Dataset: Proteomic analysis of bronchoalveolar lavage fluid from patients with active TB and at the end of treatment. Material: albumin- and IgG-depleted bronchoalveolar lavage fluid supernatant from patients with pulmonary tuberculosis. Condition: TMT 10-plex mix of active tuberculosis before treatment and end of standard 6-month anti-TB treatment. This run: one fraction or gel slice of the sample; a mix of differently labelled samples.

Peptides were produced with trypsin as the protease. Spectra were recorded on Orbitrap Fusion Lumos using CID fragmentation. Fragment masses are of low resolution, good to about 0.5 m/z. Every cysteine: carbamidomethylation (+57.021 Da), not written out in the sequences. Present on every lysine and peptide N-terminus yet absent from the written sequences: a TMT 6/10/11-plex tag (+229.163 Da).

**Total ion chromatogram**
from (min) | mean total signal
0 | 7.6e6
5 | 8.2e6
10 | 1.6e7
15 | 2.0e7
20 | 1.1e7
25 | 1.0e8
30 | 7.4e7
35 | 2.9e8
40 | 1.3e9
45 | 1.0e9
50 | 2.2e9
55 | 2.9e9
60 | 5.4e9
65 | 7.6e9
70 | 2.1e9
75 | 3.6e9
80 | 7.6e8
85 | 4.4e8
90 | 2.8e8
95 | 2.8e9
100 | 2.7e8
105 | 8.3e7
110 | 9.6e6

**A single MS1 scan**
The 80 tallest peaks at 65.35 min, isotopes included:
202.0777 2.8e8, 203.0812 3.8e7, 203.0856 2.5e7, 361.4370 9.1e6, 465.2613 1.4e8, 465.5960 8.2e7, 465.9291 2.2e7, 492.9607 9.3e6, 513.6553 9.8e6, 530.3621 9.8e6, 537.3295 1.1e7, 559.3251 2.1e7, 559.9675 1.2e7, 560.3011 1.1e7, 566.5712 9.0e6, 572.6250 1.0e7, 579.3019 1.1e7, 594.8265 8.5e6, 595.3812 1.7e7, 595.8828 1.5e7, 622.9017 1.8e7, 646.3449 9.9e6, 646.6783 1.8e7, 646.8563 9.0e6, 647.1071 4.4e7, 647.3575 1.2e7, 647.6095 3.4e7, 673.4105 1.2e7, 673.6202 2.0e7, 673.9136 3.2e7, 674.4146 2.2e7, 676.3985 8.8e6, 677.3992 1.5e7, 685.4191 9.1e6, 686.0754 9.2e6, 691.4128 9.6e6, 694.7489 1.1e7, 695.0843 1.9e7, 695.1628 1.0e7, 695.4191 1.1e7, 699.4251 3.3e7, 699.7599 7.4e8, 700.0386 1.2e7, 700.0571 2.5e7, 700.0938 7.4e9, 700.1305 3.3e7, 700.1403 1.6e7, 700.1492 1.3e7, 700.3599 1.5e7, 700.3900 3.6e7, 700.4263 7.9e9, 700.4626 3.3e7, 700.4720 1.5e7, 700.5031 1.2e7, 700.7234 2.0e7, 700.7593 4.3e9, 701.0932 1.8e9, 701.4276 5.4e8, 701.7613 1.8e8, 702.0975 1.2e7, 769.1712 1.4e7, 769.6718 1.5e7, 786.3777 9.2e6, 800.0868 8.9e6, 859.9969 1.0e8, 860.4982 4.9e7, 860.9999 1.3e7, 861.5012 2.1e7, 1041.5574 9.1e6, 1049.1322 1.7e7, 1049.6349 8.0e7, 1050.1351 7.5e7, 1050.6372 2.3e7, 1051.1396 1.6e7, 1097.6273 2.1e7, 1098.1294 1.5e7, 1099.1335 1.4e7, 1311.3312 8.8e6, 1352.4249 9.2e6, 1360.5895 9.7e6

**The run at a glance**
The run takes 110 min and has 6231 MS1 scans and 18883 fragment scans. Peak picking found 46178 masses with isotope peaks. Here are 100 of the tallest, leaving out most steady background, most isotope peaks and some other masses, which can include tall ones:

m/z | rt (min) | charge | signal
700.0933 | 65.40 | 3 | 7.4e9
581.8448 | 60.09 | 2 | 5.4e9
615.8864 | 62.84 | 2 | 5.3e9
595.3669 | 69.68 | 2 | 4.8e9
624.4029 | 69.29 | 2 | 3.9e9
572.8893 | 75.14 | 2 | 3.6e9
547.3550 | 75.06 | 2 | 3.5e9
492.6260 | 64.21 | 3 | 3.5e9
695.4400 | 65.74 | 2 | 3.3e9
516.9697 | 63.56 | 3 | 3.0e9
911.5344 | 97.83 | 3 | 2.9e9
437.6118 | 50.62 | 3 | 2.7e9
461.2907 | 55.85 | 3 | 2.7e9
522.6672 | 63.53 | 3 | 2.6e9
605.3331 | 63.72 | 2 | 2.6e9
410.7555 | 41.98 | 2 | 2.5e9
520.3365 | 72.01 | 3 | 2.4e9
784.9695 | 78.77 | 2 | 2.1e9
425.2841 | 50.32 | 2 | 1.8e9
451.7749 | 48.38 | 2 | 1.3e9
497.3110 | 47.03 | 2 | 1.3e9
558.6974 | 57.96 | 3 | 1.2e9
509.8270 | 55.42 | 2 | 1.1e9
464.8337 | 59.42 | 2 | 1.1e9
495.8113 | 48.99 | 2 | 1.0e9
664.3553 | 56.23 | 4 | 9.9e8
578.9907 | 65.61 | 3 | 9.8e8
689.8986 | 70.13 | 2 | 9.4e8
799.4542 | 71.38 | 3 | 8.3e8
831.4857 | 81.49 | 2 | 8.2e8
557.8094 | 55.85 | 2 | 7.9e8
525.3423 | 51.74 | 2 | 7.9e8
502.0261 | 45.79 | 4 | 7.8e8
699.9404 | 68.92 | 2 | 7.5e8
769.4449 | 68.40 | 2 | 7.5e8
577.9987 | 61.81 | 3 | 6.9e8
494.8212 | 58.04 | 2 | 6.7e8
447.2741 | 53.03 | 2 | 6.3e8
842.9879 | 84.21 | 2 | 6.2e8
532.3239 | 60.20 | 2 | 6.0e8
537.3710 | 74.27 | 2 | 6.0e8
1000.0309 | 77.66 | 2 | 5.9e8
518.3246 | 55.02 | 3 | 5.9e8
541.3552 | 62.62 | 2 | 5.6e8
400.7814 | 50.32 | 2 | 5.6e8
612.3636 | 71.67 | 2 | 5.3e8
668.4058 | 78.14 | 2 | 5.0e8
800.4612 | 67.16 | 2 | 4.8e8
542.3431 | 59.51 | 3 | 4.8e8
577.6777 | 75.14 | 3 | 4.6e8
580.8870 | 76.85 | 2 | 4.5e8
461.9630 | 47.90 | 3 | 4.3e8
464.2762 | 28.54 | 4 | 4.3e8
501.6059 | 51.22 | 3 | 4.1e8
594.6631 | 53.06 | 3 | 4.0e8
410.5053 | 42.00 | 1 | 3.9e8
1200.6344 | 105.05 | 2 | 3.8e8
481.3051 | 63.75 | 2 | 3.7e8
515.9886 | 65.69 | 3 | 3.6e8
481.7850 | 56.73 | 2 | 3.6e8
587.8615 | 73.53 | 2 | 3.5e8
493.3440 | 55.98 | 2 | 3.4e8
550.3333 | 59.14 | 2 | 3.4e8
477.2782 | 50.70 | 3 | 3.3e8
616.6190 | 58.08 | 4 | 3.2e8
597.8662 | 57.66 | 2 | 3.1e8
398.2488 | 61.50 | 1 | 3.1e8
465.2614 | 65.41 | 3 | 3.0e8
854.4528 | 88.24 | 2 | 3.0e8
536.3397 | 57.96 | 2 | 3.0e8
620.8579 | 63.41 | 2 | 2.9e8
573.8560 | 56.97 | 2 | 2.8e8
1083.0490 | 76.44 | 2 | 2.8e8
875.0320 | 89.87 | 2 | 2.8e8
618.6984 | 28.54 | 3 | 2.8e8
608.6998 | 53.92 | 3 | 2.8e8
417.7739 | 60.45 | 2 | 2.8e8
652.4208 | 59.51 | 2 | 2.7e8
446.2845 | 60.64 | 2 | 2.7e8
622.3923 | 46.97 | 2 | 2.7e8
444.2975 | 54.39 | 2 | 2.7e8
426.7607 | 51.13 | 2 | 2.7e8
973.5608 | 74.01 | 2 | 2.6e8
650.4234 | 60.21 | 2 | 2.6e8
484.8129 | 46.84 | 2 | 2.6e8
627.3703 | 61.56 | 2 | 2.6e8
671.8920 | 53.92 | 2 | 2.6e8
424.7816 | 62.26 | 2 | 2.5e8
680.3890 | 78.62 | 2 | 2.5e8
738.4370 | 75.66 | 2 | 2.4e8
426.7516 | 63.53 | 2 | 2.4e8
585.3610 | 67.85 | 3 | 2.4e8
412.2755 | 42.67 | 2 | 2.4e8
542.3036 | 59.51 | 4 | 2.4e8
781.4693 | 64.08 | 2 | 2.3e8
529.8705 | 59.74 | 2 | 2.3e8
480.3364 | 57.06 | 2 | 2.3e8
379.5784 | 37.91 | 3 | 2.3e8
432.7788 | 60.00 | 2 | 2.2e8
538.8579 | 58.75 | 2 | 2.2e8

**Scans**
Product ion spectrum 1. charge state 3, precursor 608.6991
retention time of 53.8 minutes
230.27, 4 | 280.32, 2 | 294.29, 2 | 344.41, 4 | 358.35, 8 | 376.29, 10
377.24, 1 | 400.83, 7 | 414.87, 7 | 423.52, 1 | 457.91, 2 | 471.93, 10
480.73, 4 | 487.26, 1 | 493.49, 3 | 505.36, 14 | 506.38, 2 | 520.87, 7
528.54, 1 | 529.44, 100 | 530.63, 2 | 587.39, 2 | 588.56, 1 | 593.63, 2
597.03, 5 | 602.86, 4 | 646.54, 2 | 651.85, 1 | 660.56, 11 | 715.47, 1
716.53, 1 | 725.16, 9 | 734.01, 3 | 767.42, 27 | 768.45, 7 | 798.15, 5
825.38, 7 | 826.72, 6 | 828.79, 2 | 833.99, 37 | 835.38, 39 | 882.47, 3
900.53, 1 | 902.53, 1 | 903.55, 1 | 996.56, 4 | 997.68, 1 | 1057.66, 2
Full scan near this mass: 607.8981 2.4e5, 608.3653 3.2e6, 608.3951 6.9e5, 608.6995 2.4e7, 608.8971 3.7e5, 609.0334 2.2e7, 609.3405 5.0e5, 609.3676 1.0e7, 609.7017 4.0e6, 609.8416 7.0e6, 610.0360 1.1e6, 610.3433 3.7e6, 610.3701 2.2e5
Possible peptides:
1. KQINDYVEK [very high]
Identified fragments: 294.29 -> b1^2; 376.29 -> y1; 377.24 -> y1 M+1; 414.87 -> b3^2; 471.93 -> b4^2; 505.36 -> y2; 506.38 -> y2 M+1; 529.44 -> b5^2; 660.56 -> b7^2; 725.16 -> b8^2; 767.42 -> y4; 768.45 -> y4 M+1; 882.47 -> y5; 996.56 -> y6; 997.68 -> y6 M+1; 1057.66 -> b5

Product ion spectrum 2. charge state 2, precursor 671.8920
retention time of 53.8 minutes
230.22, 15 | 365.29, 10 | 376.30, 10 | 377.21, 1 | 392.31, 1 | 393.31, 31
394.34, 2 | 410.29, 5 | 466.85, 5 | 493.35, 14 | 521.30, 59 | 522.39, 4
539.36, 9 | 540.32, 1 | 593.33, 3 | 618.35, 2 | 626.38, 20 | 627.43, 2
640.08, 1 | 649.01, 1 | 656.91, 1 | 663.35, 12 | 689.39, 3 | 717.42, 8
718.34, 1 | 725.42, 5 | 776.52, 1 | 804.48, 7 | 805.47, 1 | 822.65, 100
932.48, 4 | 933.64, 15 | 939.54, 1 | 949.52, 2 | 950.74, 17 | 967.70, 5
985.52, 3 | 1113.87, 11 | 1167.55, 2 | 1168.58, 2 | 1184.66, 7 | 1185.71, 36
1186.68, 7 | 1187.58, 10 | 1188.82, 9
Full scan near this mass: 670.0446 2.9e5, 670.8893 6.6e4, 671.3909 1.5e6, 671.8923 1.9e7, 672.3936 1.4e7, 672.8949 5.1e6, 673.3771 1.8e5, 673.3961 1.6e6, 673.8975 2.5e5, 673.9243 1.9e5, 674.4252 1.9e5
Possible peptides:
1. YQPVSYK [very high]
Identified fragments: 365.29 -> a1; 376.30 -> y1; 377.21 -> y1 M+1; 393.31 -> b1; 394.34 -> b1 M+1; 466.85 -> y6-H2O^2; 493.35 -> a2; 521.30 -> b2; 539.36 -> y2; 540.32 -> y2 M+1; 618.35 -> b3; 626.38 -> y3; 627.43 -> y3 M+1; 689.39 -> a4; 717.42 -> b4; 718.34 -> b4 M+1; 725.42 -> y4; 822.65 -> y5; 932.48 -> y6-H2O; 933.64 -> y6-NH3; 949.52 -> b6-H2O; 950.74 -> y6; 967.70 -> b6

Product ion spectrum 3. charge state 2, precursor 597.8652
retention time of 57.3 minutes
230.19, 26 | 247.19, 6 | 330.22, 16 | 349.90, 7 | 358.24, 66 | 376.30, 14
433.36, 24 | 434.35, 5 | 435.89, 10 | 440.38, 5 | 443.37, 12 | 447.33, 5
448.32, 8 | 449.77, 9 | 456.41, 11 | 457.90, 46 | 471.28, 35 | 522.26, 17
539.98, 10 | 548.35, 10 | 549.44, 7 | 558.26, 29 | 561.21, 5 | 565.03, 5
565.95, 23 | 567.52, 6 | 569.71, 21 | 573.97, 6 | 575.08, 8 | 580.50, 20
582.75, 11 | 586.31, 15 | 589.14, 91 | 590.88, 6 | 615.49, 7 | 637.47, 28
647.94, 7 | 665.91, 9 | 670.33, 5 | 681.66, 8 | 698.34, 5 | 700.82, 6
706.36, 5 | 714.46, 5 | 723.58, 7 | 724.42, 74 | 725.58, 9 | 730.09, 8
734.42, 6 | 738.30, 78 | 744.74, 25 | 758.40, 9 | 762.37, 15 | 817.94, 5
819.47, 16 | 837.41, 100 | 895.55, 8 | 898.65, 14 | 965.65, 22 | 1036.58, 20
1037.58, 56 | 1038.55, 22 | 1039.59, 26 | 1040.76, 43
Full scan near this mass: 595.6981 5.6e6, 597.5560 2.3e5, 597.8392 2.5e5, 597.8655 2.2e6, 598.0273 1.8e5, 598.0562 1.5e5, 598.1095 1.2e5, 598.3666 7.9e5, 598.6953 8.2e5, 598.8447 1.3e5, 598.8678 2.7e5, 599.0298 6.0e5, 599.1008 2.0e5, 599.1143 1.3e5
Possible peptides:
1. QISGFGK [very high]
Identified fragments: 330.22 -> a1; 358.24 -> b1; 376.30 -> y1; 433.36 -> y2; 434.35 -> y2 M+1; 443.37 -> a2; 471.28 -> b2; 558.26 -> b3; 580.50 -> y3; 589.14 -> prec-H2O^2; 615.49 -> b4; 637.47 -> y4; 706.36 -> y5-H2O; 724.42 -> y5; 725.58 -> y5 M+1; 734.42 -> a5; 762.37 -> b5; 819.47 -> b6; 837.41 -> y6

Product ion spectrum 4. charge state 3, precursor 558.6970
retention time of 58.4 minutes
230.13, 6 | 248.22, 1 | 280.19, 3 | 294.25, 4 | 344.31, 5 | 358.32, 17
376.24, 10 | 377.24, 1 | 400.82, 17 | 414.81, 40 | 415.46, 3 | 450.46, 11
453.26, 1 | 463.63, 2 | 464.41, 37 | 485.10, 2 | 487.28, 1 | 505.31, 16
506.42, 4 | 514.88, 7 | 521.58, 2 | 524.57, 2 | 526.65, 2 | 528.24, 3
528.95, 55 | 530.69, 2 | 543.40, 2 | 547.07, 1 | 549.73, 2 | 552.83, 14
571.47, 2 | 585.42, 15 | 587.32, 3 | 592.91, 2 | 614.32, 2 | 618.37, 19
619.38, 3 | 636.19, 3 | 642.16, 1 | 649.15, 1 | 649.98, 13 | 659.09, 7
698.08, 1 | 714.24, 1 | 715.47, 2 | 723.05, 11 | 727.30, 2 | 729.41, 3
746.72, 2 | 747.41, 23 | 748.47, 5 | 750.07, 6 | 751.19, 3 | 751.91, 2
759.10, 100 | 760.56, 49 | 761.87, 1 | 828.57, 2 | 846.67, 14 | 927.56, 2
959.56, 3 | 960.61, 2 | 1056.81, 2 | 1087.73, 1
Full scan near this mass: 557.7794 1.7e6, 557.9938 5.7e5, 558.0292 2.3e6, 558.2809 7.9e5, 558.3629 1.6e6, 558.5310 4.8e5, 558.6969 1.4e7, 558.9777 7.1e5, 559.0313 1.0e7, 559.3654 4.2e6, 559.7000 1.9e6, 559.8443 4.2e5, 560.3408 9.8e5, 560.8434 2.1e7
Possible peptides:
1. KQLVEIEK [very high]
Identified fragments: 294.25 -> b1^2; 358.32 -> b2^2 or y1-H2O; 376.24 -> y1; 377.24 -> y1 M+1; 414.81 -> b3^2; 464.41 -> b4^2; 505.31 -> y2; 506.42 -> y2 M+1; 528.95 -> b5^2; 552.83 -> prec-H2O^3; 585.42 -> b6^2; 587.32 -> b1; 618.37 -> y3; 619.38 -> y3 M+1; 649.98 -> b7^2; 729.41 -> y4-H2O; 747.41 -> y4; 748.47 -> y4 M+1; 846.67 -> y5; 959.56 -> y6; 960.61 -> y6 M+1

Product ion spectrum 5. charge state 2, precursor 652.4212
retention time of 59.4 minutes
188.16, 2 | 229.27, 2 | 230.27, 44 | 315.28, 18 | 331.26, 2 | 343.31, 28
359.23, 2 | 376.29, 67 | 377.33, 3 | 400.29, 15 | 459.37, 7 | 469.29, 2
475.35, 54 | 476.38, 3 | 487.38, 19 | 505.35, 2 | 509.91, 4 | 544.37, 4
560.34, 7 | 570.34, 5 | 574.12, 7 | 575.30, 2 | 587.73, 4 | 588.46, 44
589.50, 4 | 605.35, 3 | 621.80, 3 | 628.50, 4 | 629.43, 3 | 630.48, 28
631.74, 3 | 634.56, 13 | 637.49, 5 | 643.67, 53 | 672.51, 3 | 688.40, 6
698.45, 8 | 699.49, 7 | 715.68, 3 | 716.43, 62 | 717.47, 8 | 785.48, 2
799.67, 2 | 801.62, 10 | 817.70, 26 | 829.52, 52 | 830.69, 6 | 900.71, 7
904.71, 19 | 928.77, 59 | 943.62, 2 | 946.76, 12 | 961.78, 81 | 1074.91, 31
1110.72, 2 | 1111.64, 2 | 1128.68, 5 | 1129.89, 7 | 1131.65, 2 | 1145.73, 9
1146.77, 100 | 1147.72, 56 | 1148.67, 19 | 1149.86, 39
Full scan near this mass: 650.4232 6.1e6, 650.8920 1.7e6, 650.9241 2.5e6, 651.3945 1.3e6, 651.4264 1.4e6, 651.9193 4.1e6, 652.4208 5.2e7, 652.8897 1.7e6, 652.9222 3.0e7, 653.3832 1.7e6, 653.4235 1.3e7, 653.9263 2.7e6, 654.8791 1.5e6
Possible peptides:
1. LGSTQIVK [very high]
Identified fragments: 315.28 -> a1; 343.31 -> b1; 376.29 -> y1; 377.33 -> y1 M+1; 400.29 -> b2; 459.37 -> a3; 469.29 -> b3-H2O; 475.35 -> y2; 476.38 -> y2 M+1; 487.38 -> b3; 560.34 -> a4; 570.34 -> b4-H2O; 588.46 -> y3; 589.50 -> y3 M+1; 643.67 -> prec-H2O^2; 688.40 -> a5; 698.45 -> b5-H2O; 716.43 -> y4 or b5; 799.67 -> y5-H2O; 801.62 -> a6; 817.70 -> y5; 829.52 -> b6; 830.69 -> b6 M+1; 900.71 -> a7; 904.71 -> y6; 943.62 -> y7-H2O; 961.78 -> y7

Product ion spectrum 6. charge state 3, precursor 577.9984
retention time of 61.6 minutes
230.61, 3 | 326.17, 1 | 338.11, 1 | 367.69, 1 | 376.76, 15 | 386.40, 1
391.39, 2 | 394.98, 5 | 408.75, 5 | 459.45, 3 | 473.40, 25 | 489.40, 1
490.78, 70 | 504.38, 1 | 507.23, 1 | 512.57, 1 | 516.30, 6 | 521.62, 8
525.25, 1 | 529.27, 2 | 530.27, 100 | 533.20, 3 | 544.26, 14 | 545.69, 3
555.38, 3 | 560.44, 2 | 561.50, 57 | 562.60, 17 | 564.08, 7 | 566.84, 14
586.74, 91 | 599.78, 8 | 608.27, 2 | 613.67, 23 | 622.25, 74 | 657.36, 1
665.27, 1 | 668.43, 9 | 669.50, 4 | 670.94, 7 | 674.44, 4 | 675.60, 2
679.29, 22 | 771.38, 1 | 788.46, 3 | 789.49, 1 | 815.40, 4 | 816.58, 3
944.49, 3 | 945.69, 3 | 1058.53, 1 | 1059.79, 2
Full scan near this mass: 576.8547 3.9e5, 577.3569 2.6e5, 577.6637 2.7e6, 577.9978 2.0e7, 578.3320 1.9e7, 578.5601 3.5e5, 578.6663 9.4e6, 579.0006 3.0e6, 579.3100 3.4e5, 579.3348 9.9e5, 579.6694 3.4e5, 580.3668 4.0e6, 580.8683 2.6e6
Possible peptides:
1. HSTIFENLANK [very high]
Identified fragments: 394.98 -> y5^2; 459.45 -> y6^2; 530.27 -> b7^2; 544.26 -> y3-NH3; 555.38 -> b3; 561.50 -> y3; 562.60 -> y3 M+1; 586.74 -> b8^2; 613.67 -> b9-NH3^2; 622.25 -> b9^2; 668.43 -> b4; 669.50 -> b4 M+1; 674.44 -> y4; 675.60 -> y4 M+1; 679.29 -> b10^2; 788.46 -> y5; 789.49 -> y5 M+1; 815.40 -> b5; 944.49 -> b6; 1058.53 -> b7

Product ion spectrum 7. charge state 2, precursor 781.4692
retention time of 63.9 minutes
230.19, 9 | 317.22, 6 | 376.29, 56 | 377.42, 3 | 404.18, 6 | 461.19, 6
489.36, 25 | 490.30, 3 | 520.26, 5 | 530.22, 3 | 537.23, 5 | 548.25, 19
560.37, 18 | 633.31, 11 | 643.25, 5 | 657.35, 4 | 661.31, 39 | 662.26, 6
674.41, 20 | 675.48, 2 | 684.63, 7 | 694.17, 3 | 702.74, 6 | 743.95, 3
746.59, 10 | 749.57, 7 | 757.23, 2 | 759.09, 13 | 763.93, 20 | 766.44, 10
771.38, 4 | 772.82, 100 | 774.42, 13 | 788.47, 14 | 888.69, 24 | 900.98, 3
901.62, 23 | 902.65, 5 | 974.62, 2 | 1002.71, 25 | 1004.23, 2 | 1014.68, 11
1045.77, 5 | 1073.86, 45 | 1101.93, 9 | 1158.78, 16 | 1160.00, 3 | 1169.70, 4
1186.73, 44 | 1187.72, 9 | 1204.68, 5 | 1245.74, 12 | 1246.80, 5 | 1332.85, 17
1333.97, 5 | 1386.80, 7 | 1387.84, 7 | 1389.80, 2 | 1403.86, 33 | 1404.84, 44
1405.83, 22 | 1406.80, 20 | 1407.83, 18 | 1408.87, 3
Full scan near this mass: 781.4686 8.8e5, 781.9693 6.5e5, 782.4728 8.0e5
Possible peptides:
1. SSGSLLNNAIK [very high]
Identified fragments: 317.22 -> b1; 376.29 -> y1; 377.42 -> y1 M+1; 404.18 -> b2; 461.19 -> b3; 489.36 -> y2; 490.30 -> y2 M+1; 520.26 -> a4; 530.22 -> b4-H2O; 548.25 -> b4; 560.37 -> y3; 657.35 -> y4-NH3; 661.31 -> b5; 662.26 -> b5 M+1; 674.41 -> y4; 675.48 -> y4 M+1; 771.38 -> y5-NH3; 772.82 -> prec-H2O^2; 774.42 -> b6; 788.47 -> y5; 901.62 -> y6; 902.65 -> y6 M+1; 974.62 -> a8; 1014.68 -> y7; 1158.78 -> y9; 1169.70 -> b10-NH3; 1186.73 -> b10; 1187.72 -> b10 M+1; 1245.74 -> y10; 1246.80 -> y10 M+1

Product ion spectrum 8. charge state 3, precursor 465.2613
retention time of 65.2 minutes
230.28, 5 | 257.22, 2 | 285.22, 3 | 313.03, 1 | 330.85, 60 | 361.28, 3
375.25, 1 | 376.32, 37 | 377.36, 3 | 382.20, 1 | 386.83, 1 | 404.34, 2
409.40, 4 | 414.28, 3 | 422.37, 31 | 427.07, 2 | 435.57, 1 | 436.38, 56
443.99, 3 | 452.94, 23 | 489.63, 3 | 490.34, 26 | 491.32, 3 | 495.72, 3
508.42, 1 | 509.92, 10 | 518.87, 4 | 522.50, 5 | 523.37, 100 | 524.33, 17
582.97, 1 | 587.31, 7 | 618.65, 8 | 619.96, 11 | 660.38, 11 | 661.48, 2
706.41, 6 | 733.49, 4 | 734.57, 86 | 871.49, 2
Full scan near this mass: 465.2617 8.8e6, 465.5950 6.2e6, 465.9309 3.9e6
Possible peptides:
1. MEPFHFK [very high]
Identified fragments: 330.85 -> y3^2; 361.28 -> b1; 376.32 -> y1; 377.36 -> y1 M+1; 436.38 -> b5^2; 452.94 -> y5^2; 490.34 -> b2; 491.32 -> b2 M+1; 509.92 -> b6^2; 523.37 -> y2; 524.33 -> y2 M+1; 587.31 -> b3; 660.38 -> y3; 661.48 -> y3 M+1; 734.57 -> b4; 871.49 -> b5

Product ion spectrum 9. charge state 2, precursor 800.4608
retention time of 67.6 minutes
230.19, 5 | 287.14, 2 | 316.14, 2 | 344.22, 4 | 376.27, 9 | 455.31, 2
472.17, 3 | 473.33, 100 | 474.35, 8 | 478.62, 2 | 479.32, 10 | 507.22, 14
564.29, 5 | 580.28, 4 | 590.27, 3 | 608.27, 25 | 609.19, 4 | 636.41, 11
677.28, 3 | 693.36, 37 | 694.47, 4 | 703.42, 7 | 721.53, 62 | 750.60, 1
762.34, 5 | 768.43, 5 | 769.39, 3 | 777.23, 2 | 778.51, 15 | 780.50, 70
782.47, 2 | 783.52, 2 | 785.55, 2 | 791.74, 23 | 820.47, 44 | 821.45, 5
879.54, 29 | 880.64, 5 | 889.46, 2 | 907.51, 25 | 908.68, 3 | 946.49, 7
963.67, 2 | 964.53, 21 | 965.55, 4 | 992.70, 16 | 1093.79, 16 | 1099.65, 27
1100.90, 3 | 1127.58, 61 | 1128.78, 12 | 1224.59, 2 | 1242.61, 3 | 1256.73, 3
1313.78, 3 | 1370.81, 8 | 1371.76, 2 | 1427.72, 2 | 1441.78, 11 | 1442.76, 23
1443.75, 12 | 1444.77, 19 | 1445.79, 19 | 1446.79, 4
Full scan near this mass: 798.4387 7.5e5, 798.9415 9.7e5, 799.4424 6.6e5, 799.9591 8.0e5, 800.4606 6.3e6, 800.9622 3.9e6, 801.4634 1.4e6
Possible peptides:
1. GGYTLVSGYPK [very high]
Identified fragments: 287.14 -> b1; 316.14 -> a2; 344.22 -> b2; 376.27 -> y1; 455.31 -> y2-H2O; 473.33 -> y2; 474.35 -> y2 M+1; 479.32 -> a3; 507.22 -> b3; 580.28 -> a4; 590.27 -> b4-H2O; 608.27 -> b4; 609.19 -> b4 M+1; 636.41 -> y3; 693.36 -> y4; 694.47 -> y4 M+1; 703.42 -> b5-H2O; 721.53 -> b5; 762.34 -> y5-H2O; 780.50 -> y5; 791.74 -> prec-H2O^2; 820.47 -> b6; 821.45 -> b6 M+1; 879.54 -> y6; 880.64 -> y6 M+1; 889.46 -> b7-H2O; 907.51 -> b7; 908.68 -> b7 M+1; 946.49 -> b8-H2O; 964.53 -> b8; 965.55 -> b8 M+1; 992.70 -> y7; 1093.79 -> y8; 1099.65 -> a9; 1127.58 -> b9; 1224.59 -> b10; 1256.73 -> y9; 1313.78 -> y10

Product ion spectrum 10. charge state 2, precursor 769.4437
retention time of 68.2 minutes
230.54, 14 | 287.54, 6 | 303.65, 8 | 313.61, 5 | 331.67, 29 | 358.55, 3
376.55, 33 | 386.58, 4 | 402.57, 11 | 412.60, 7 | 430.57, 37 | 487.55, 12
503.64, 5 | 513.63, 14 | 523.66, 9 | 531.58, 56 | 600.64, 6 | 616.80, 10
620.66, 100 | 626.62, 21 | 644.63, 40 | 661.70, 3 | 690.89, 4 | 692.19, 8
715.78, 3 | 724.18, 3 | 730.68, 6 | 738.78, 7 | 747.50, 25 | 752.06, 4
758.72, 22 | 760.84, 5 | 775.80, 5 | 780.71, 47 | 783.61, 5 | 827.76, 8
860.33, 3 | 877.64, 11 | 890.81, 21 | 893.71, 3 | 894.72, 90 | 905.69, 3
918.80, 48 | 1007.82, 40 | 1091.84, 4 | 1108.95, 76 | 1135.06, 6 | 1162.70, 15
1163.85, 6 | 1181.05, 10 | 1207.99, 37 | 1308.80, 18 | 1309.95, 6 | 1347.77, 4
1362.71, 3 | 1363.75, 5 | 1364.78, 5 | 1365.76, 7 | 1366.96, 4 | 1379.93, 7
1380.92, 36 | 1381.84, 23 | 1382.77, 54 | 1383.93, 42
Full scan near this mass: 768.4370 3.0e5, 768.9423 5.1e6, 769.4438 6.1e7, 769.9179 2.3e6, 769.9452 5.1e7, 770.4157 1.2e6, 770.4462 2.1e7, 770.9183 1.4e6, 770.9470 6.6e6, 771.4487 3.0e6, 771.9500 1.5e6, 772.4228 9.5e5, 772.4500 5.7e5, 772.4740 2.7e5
Possible peptides:
1. TVTINCPFK [very high]
Identified fragments: 331.67 -> b1; 358.55 -> y1-H2O; 376.55 -> y1; 402.57 -> a2; 412.60 -> b2-H2O; 430.57 -> b2; 503.64 -> a3; 513.63 -> b3-H2O; 523.66 -> y2; 531.58 -> b3; 620.66 -> y3; 626.62 -> b4-H2O; 644.63 -> b4; 730.68 -> a5; 758.72 -> b5; 760.84 -> prec-H2O^2; 780.71 -> y4; 877.64 -> y5-NH3; 890.81 -> a6; 894.72 -> y5; 918.80 -> b6; 1007.82 -> y6; 1091.84 -> y7-NH3; 1108.95 -> y7; 1207.99 -> y8

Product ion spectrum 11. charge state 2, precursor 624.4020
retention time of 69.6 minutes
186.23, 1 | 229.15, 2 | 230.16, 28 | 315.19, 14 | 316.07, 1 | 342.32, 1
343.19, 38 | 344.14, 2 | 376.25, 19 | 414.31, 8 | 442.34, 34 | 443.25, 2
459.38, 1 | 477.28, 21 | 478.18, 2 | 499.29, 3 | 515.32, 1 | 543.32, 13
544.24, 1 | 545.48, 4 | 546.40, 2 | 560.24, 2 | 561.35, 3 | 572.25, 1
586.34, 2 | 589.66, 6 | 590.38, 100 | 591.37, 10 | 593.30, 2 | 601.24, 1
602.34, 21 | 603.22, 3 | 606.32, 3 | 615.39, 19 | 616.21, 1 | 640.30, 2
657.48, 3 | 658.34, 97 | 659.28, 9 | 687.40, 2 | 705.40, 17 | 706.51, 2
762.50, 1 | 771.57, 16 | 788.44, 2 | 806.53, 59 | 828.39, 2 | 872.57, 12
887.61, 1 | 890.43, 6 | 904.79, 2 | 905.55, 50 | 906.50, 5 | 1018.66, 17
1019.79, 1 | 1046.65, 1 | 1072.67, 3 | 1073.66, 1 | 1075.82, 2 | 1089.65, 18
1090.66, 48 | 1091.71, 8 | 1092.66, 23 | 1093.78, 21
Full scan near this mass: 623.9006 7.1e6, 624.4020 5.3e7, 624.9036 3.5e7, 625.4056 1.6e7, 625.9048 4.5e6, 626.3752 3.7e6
Possible peptides:
1. LVTDLTK [very high]
Identified fragments: 315.19 -> a1; 343.19 -> b1; 376.25 -> y1; 414.31 -> a2; 442.34 -> b2; 443.25 -> b2 M+1; 477.28 -> y2; 478.18 -> y2 M+1; 543.32 -> b3; 544.24 -> b3 M+1; 590.38 -> y3; 591.37 -> y3 M+1; 615.39 -> prec-H2O^2; 658.34 -> b4; 659.28 -> b4 M+1; 705.40 -> y4; 706.51 -> y4 M+1; 771.57 -> b5; 788.44 -> y5-H2O; 806.53 -> y5; 872.57 -> b6; 905.55 -> y6; 906.50 -> y6 M+1

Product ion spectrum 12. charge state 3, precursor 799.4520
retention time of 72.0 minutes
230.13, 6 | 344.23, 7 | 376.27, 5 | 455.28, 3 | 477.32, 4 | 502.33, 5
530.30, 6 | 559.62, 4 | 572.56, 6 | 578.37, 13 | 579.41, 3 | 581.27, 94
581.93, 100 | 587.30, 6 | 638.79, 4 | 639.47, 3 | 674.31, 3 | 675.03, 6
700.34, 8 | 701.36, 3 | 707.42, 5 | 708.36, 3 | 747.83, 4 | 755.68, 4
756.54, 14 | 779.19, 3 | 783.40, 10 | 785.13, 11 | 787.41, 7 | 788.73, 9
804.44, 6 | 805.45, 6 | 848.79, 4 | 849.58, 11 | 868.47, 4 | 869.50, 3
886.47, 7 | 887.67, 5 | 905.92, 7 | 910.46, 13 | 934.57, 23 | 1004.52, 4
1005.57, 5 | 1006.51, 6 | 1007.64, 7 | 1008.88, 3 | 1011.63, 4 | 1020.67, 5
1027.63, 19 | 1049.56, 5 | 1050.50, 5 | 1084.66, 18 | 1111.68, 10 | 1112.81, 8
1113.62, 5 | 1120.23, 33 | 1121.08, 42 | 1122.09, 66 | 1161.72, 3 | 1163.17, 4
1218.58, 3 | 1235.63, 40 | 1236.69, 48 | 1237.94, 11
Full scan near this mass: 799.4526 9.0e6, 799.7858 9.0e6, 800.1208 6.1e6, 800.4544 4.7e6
Possible peptides:
1. NWGLSVYADKPETTK [very high]
Identified fragments: 344.23 -> b1; 376.27 -> y1; 477.32 -> y2; 502.33 -> a2; 530.30 -> b2; 578.37 -> y3; 579.41 -> y3 M+1; 581.27 -> y6^2; 587.30 -> b3; 638.79 -> y7^2; 674.31 -> y8^2; 700.34 -> b4; 701.36 -> b4 M+1; 707.42 -> y4; 708.36 -> y4 M+1; 804.44 -> y5; 868.47 -> b6-H2O; 886.47 -> b6; 887.67 -> b6 M+1; 910.46 -> b12^2; 1049.56 -> b7; 1161.72 -> y6; 1218.58 -> b9-NH3; 1235.63 -> b9

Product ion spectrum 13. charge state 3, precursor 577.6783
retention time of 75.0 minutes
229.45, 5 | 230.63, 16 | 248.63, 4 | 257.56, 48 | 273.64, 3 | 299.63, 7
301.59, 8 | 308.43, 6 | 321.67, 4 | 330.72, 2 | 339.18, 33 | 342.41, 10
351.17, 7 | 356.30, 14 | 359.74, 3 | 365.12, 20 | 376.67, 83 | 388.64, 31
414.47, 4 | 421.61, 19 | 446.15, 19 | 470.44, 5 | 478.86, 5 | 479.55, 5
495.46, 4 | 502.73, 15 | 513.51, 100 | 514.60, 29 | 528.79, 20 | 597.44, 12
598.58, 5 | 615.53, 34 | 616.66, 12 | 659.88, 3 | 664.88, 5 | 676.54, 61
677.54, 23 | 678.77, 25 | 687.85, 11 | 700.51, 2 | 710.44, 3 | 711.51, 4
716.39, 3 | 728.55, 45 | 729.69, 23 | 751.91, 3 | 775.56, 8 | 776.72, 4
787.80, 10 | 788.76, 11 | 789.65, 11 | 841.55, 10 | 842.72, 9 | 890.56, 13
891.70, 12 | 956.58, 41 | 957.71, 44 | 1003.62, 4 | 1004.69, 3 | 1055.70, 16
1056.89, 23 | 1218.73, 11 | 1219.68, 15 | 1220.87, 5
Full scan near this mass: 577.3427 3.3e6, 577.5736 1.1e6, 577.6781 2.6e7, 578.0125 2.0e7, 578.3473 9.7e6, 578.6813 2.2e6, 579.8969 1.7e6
Possible peptides:
1. ALNSIIDVYHK [very high]
Identified fragments: 257.56 -> y2^2; 339.18 -> y3^2; 365.12 -> b5^2; 376.67 -> y1; 388.64 -> y4^2; 414.47 -> b2; 421.61 -> b6^2; 446.15 -> y5^2; 478.86 -> b7^2; 495.46 -> y2-H2O; 502.73 -> y6^2; 513.51 -> y2; 514.60 -> y2 M+1; 528.79 -> b8^2; 597.44 -> b4-H2O; 598.58 -> b4-H2O M+1; 615.53 -> b4; 616.66 -> b4 M+1; 676.54 -> y3; 677.54 -> y3 M+1; 678.77 -> b10^2; 711.51 -> b5-NH3; 716.39 -> y10^2; 728.55 -> b5; 729.69 -> b5 M+1; 775.56 -> y4; 776.72 -> y4 M+1; 841.55 -> b6; 890.56 -> y5; 956.58 -> b7; 1003.62 -> y6; 1055.70 -> b8; 1218.73 -> b9

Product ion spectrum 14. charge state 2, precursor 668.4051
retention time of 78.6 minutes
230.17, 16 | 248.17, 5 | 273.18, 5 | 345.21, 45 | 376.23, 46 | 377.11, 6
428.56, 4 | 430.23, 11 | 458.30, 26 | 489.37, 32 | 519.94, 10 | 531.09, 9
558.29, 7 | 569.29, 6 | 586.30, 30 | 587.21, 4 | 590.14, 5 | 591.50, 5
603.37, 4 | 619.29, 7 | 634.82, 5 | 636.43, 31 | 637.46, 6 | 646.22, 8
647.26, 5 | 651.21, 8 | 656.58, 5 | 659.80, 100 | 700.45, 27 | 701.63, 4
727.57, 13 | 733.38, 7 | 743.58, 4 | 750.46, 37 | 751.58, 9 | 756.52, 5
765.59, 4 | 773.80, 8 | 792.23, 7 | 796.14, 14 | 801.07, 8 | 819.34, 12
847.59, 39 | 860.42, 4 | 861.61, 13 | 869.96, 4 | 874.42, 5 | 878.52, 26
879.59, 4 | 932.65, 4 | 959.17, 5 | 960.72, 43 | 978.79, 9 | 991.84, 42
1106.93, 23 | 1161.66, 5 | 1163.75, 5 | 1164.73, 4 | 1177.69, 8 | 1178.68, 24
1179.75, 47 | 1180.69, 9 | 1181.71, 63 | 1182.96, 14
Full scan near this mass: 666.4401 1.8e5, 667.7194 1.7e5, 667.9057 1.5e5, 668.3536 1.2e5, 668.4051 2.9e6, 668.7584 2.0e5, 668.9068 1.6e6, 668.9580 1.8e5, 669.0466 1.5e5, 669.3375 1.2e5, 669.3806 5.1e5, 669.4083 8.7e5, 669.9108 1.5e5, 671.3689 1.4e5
Possible peptides:
1. DLQNFLK [very high]
Identified fragments: 345.21 -> b1; 376.23 -> y1; 377.11 -> y1 M+1; 430.23 -> a2; 458.30 -> b2; 489.37 -> y2; 558.29 -> a3; 569.29 -> b3-NH3; 586.30 -> b3; 587.21 -> b3 M+1; 636.43 -> y3; 637.46 -> y3 M+1; 659.80 -> prec-H2O^2; 700.45 -> b4; 701.63 -> b4 M+1; 733.38 -> y4-NH3; 750.46 -> y4; 751.58 -> y4 M+1; 847.59 -> b5; 861.61 -> y5-NH3; 878.52 -> y5; 879.59 -> y5 M+1; 960.72 -> b6; 991.84 -> y6

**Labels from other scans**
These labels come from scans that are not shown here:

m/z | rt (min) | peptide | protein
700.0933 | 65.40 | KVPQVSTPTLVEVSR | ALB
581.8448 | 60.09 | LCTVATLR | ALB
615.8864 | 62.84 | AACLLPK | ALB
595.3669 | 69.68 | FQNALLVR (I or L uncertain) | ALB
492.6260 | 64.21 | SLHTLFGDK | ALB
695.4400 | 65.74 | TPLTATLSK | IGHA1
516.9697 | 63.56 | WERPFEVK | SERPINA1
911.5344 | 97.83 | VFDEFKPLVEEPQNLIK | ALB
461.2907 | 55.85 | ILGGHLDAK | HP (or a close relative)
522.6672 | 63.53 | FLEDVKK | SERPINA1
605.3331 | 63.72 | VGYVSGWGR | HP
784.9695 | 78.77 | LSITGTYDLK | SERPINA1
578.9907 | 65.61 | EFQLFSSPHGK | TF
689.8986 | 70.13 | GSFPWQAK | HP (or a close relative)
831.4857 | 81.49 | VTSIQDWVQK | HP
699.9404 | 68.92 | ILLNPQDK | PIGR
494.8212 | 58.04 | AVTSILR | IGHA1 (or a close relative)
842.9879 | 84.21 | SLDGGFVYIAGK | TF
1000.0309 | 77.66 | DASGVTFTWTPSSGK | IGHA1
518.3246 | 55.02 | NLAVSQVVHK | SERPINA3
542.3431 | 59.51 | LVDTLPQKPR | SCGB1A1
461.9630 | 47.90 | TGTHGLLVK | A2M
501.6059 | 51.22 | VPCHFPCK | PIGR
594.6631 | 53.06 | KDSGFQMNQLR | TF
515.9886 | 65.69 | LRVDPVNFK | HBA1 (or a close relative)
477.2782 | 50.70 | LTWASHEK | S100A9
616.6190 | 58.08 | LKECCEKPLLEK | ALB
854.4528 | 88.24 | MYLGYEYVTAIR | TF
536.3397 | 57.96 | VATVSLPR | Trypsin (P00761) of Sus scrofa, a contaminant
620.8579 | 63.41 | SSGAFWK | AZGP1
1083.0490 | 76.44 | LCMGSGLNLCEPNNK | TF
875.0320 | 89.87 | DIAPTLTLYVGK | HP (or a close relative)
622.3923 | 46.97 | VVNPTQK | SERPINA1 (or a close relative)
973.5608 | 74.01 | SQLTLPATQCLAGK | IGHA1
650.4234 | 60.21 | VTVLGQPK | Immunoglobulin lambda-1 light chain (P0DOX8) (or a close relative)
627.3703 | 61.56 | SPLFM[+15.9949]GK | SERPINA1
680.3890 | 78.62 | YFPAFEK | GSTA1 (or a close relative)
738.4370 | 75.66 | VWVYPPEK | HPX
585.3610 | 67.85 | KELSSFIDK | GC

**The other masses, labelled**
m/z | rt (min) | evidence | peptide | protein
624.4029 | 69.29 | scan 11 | LVTDLTK | ALB
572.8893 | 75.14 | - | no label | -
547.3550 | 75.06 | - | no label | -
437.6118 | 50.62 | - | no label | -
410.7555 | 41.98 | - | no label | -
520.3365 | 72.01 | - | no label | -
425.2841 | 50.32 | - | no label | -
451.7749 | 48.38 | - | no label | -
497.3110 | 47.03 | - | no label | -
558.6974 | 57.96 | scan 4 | KQLVEIEK | HP (or a close relative)
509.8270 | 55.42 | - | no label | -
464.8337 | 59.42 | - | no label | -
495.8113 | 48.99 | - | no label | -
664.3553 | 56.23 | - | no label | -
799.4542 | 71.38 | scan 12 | NWGLSVYADKPETTK | ORM1
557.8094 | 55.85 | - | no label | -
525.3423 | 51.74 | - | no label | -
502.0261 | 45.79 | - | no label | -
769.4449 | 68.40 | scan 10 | TVTINCPFK | PIGR
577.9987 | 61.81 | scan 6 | HSTIFENLANK | TF
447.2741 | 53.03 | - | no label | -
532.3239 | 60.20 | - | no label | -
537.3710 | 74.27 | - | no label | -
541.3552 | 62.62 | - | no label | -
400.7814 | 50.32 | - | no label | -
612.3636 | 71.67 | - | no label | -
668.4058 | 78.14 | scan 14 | DLQNFLK | S100A9
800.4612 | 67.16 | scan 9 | GGYTLVSGYPK | HPX
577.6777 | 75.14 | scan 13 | ALNSIIDVYHK | S100A8
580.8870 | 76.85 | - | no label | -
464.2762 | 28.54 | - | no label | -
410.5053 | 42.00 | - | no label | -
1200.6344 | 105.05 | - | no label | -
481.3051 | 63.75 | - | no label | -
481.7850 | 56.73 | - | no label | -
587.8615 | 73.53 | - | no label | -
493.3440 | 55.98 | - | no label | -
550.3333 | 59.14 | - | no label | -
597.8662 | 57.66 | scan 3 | QISGFGK | CD46
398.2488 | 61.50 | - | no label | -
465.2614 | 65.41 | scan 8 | MEPFHFK | SERPING1
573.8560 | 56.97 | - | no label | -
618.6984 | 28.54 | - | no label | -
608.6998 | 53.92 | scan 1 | KQINDYVEK | SERPINA1
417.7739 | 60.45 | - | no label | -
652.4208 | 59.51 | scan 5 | LGSTQIVK | BPIFB1
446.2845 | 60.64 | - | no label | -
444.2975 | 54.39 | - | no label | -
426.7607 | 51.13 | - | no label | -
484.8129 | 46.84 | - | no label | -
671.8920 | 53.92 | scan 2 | YQPVSYK | AMY1A (or a close relative)
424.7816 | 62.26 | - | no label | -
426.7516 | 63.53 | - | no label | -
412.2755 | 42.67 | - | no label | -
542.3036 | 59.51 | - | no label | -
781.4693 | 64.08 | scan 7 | SSGSLLNNAIK | A2M (or a close relative)
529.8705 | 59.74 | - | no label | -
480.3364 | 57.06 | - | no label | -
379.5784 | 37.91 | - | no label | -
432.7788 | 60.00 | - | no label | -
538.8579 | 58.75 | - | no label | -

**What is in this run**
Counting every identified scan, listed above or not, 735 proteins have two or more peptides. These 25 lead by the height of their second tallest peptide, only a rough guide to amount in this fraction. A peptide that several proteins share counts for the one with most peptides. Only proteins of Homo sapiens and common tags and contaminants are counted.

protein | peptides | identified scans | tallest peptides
Albumin (ALB, P02768) | 79 | 230 | 7.4e9 5.4e9 5.3e9
Immunoglobulin heavy constant alpha 1 (IGHA1, P01876) | 45 | 112 | 5.3e9 3.3e9 6.7e8
Alpha-1-antitrypsin (SERPINA1, P01009) | 42 | 108 | 3.0e9 2.6e9 2.1e9
Haptoglobin (HP, P00738) | 37 | 84 | 2.7e9 2.6e9 1.2e9
Polymeric immunoglobulin receptor (PIGR, P01833) | 31 | 43 | 7.5e8 7.5e8 4.1e8
Serotransferrin (TF, P02787) | 56 | 119 | 9.8e8 6.9e8 6.2e8
Protein S100-A9 (S100A9, P06702) | 5 | 10 | 5.0e8 3.3e8 4.4e7
Hemoglobin subunit alpha (HBA1, P69905) | 26 | 42 | 3.6e8 2.7e8 9.0e7
Hemopexin (HPX, P02790) | 30 | 53 | 4.8e8 2.4e8 1.4e8
Alpha-2-macroglobulin (A2M, P01023) | 63 | 87 | 4.3e8 2.3e8 1.7e8
Alpha-amylase 1A (AMY1A, P0DUB6) | 31 | 46 | 2.6e8 2.0e8 8.4e7
Antithrombin-III (SERPINC1, P01008) | 22 | 30 | 2.0e8 1.9e8 5.1e7
Protein S100-A8 (S100A8, P05109) | 7 | 15 | 4.6e8 1.8e8 9.6e7
Actin, cytoplasmic 2 (ACTG1, P63261) (or a close relative) | 19 | 45 | 1.9e8 1.6e8 6.8e7
Plasma protease C1 inhibitor (SERPING1, P05155) | 16 | 26 | 3.0e8 1.6e8 6.1e7
Alpha-1B-glycoprotein (A1BG, P04217) | 13 | 17 | 1.9e8 1.6e8 5.8e7
BPI fold-containing family B member 1 (BPIFB1, Q8TDL5) | 22 | 24 | 2.7e8 1.5e8 7.4e7
Immunoglobulin mu heavy chain (P0DOX6) | 15 | 21 | 1.6e8 1.5e8 8.7e7
Complement C3 (C3, P01024) | 53 | 62 | 1.5e8 1.4e8 1.4e8
Plastin-2 (LCP1, P13796) | 32 | 43 | 1.4e8 1.1e8 1.0e8
Immunoglobulin kappa constant (IGKC, P01834) | 14 | 34 | 1.1e8 1.1e8 8.6e7
Alpha-1-antichymotrypsin (SERPINA3, P01011) | 20 | 29 | 5.9e8 1.1e8 8.3e7
Fibrinogen beta chain (FGB, P02675) | 17 | 24 | 2.2e8 1.1e8 5.2e7
Gelsolin (GSN, P06396) | 19 | 22 | 2.0e8 1.1e8 5.2e7
Immunoglobulin gamma-1 heavy chain (P0DOX5) | 14 | 20 | 1.3e8 1.1e8 4.8e7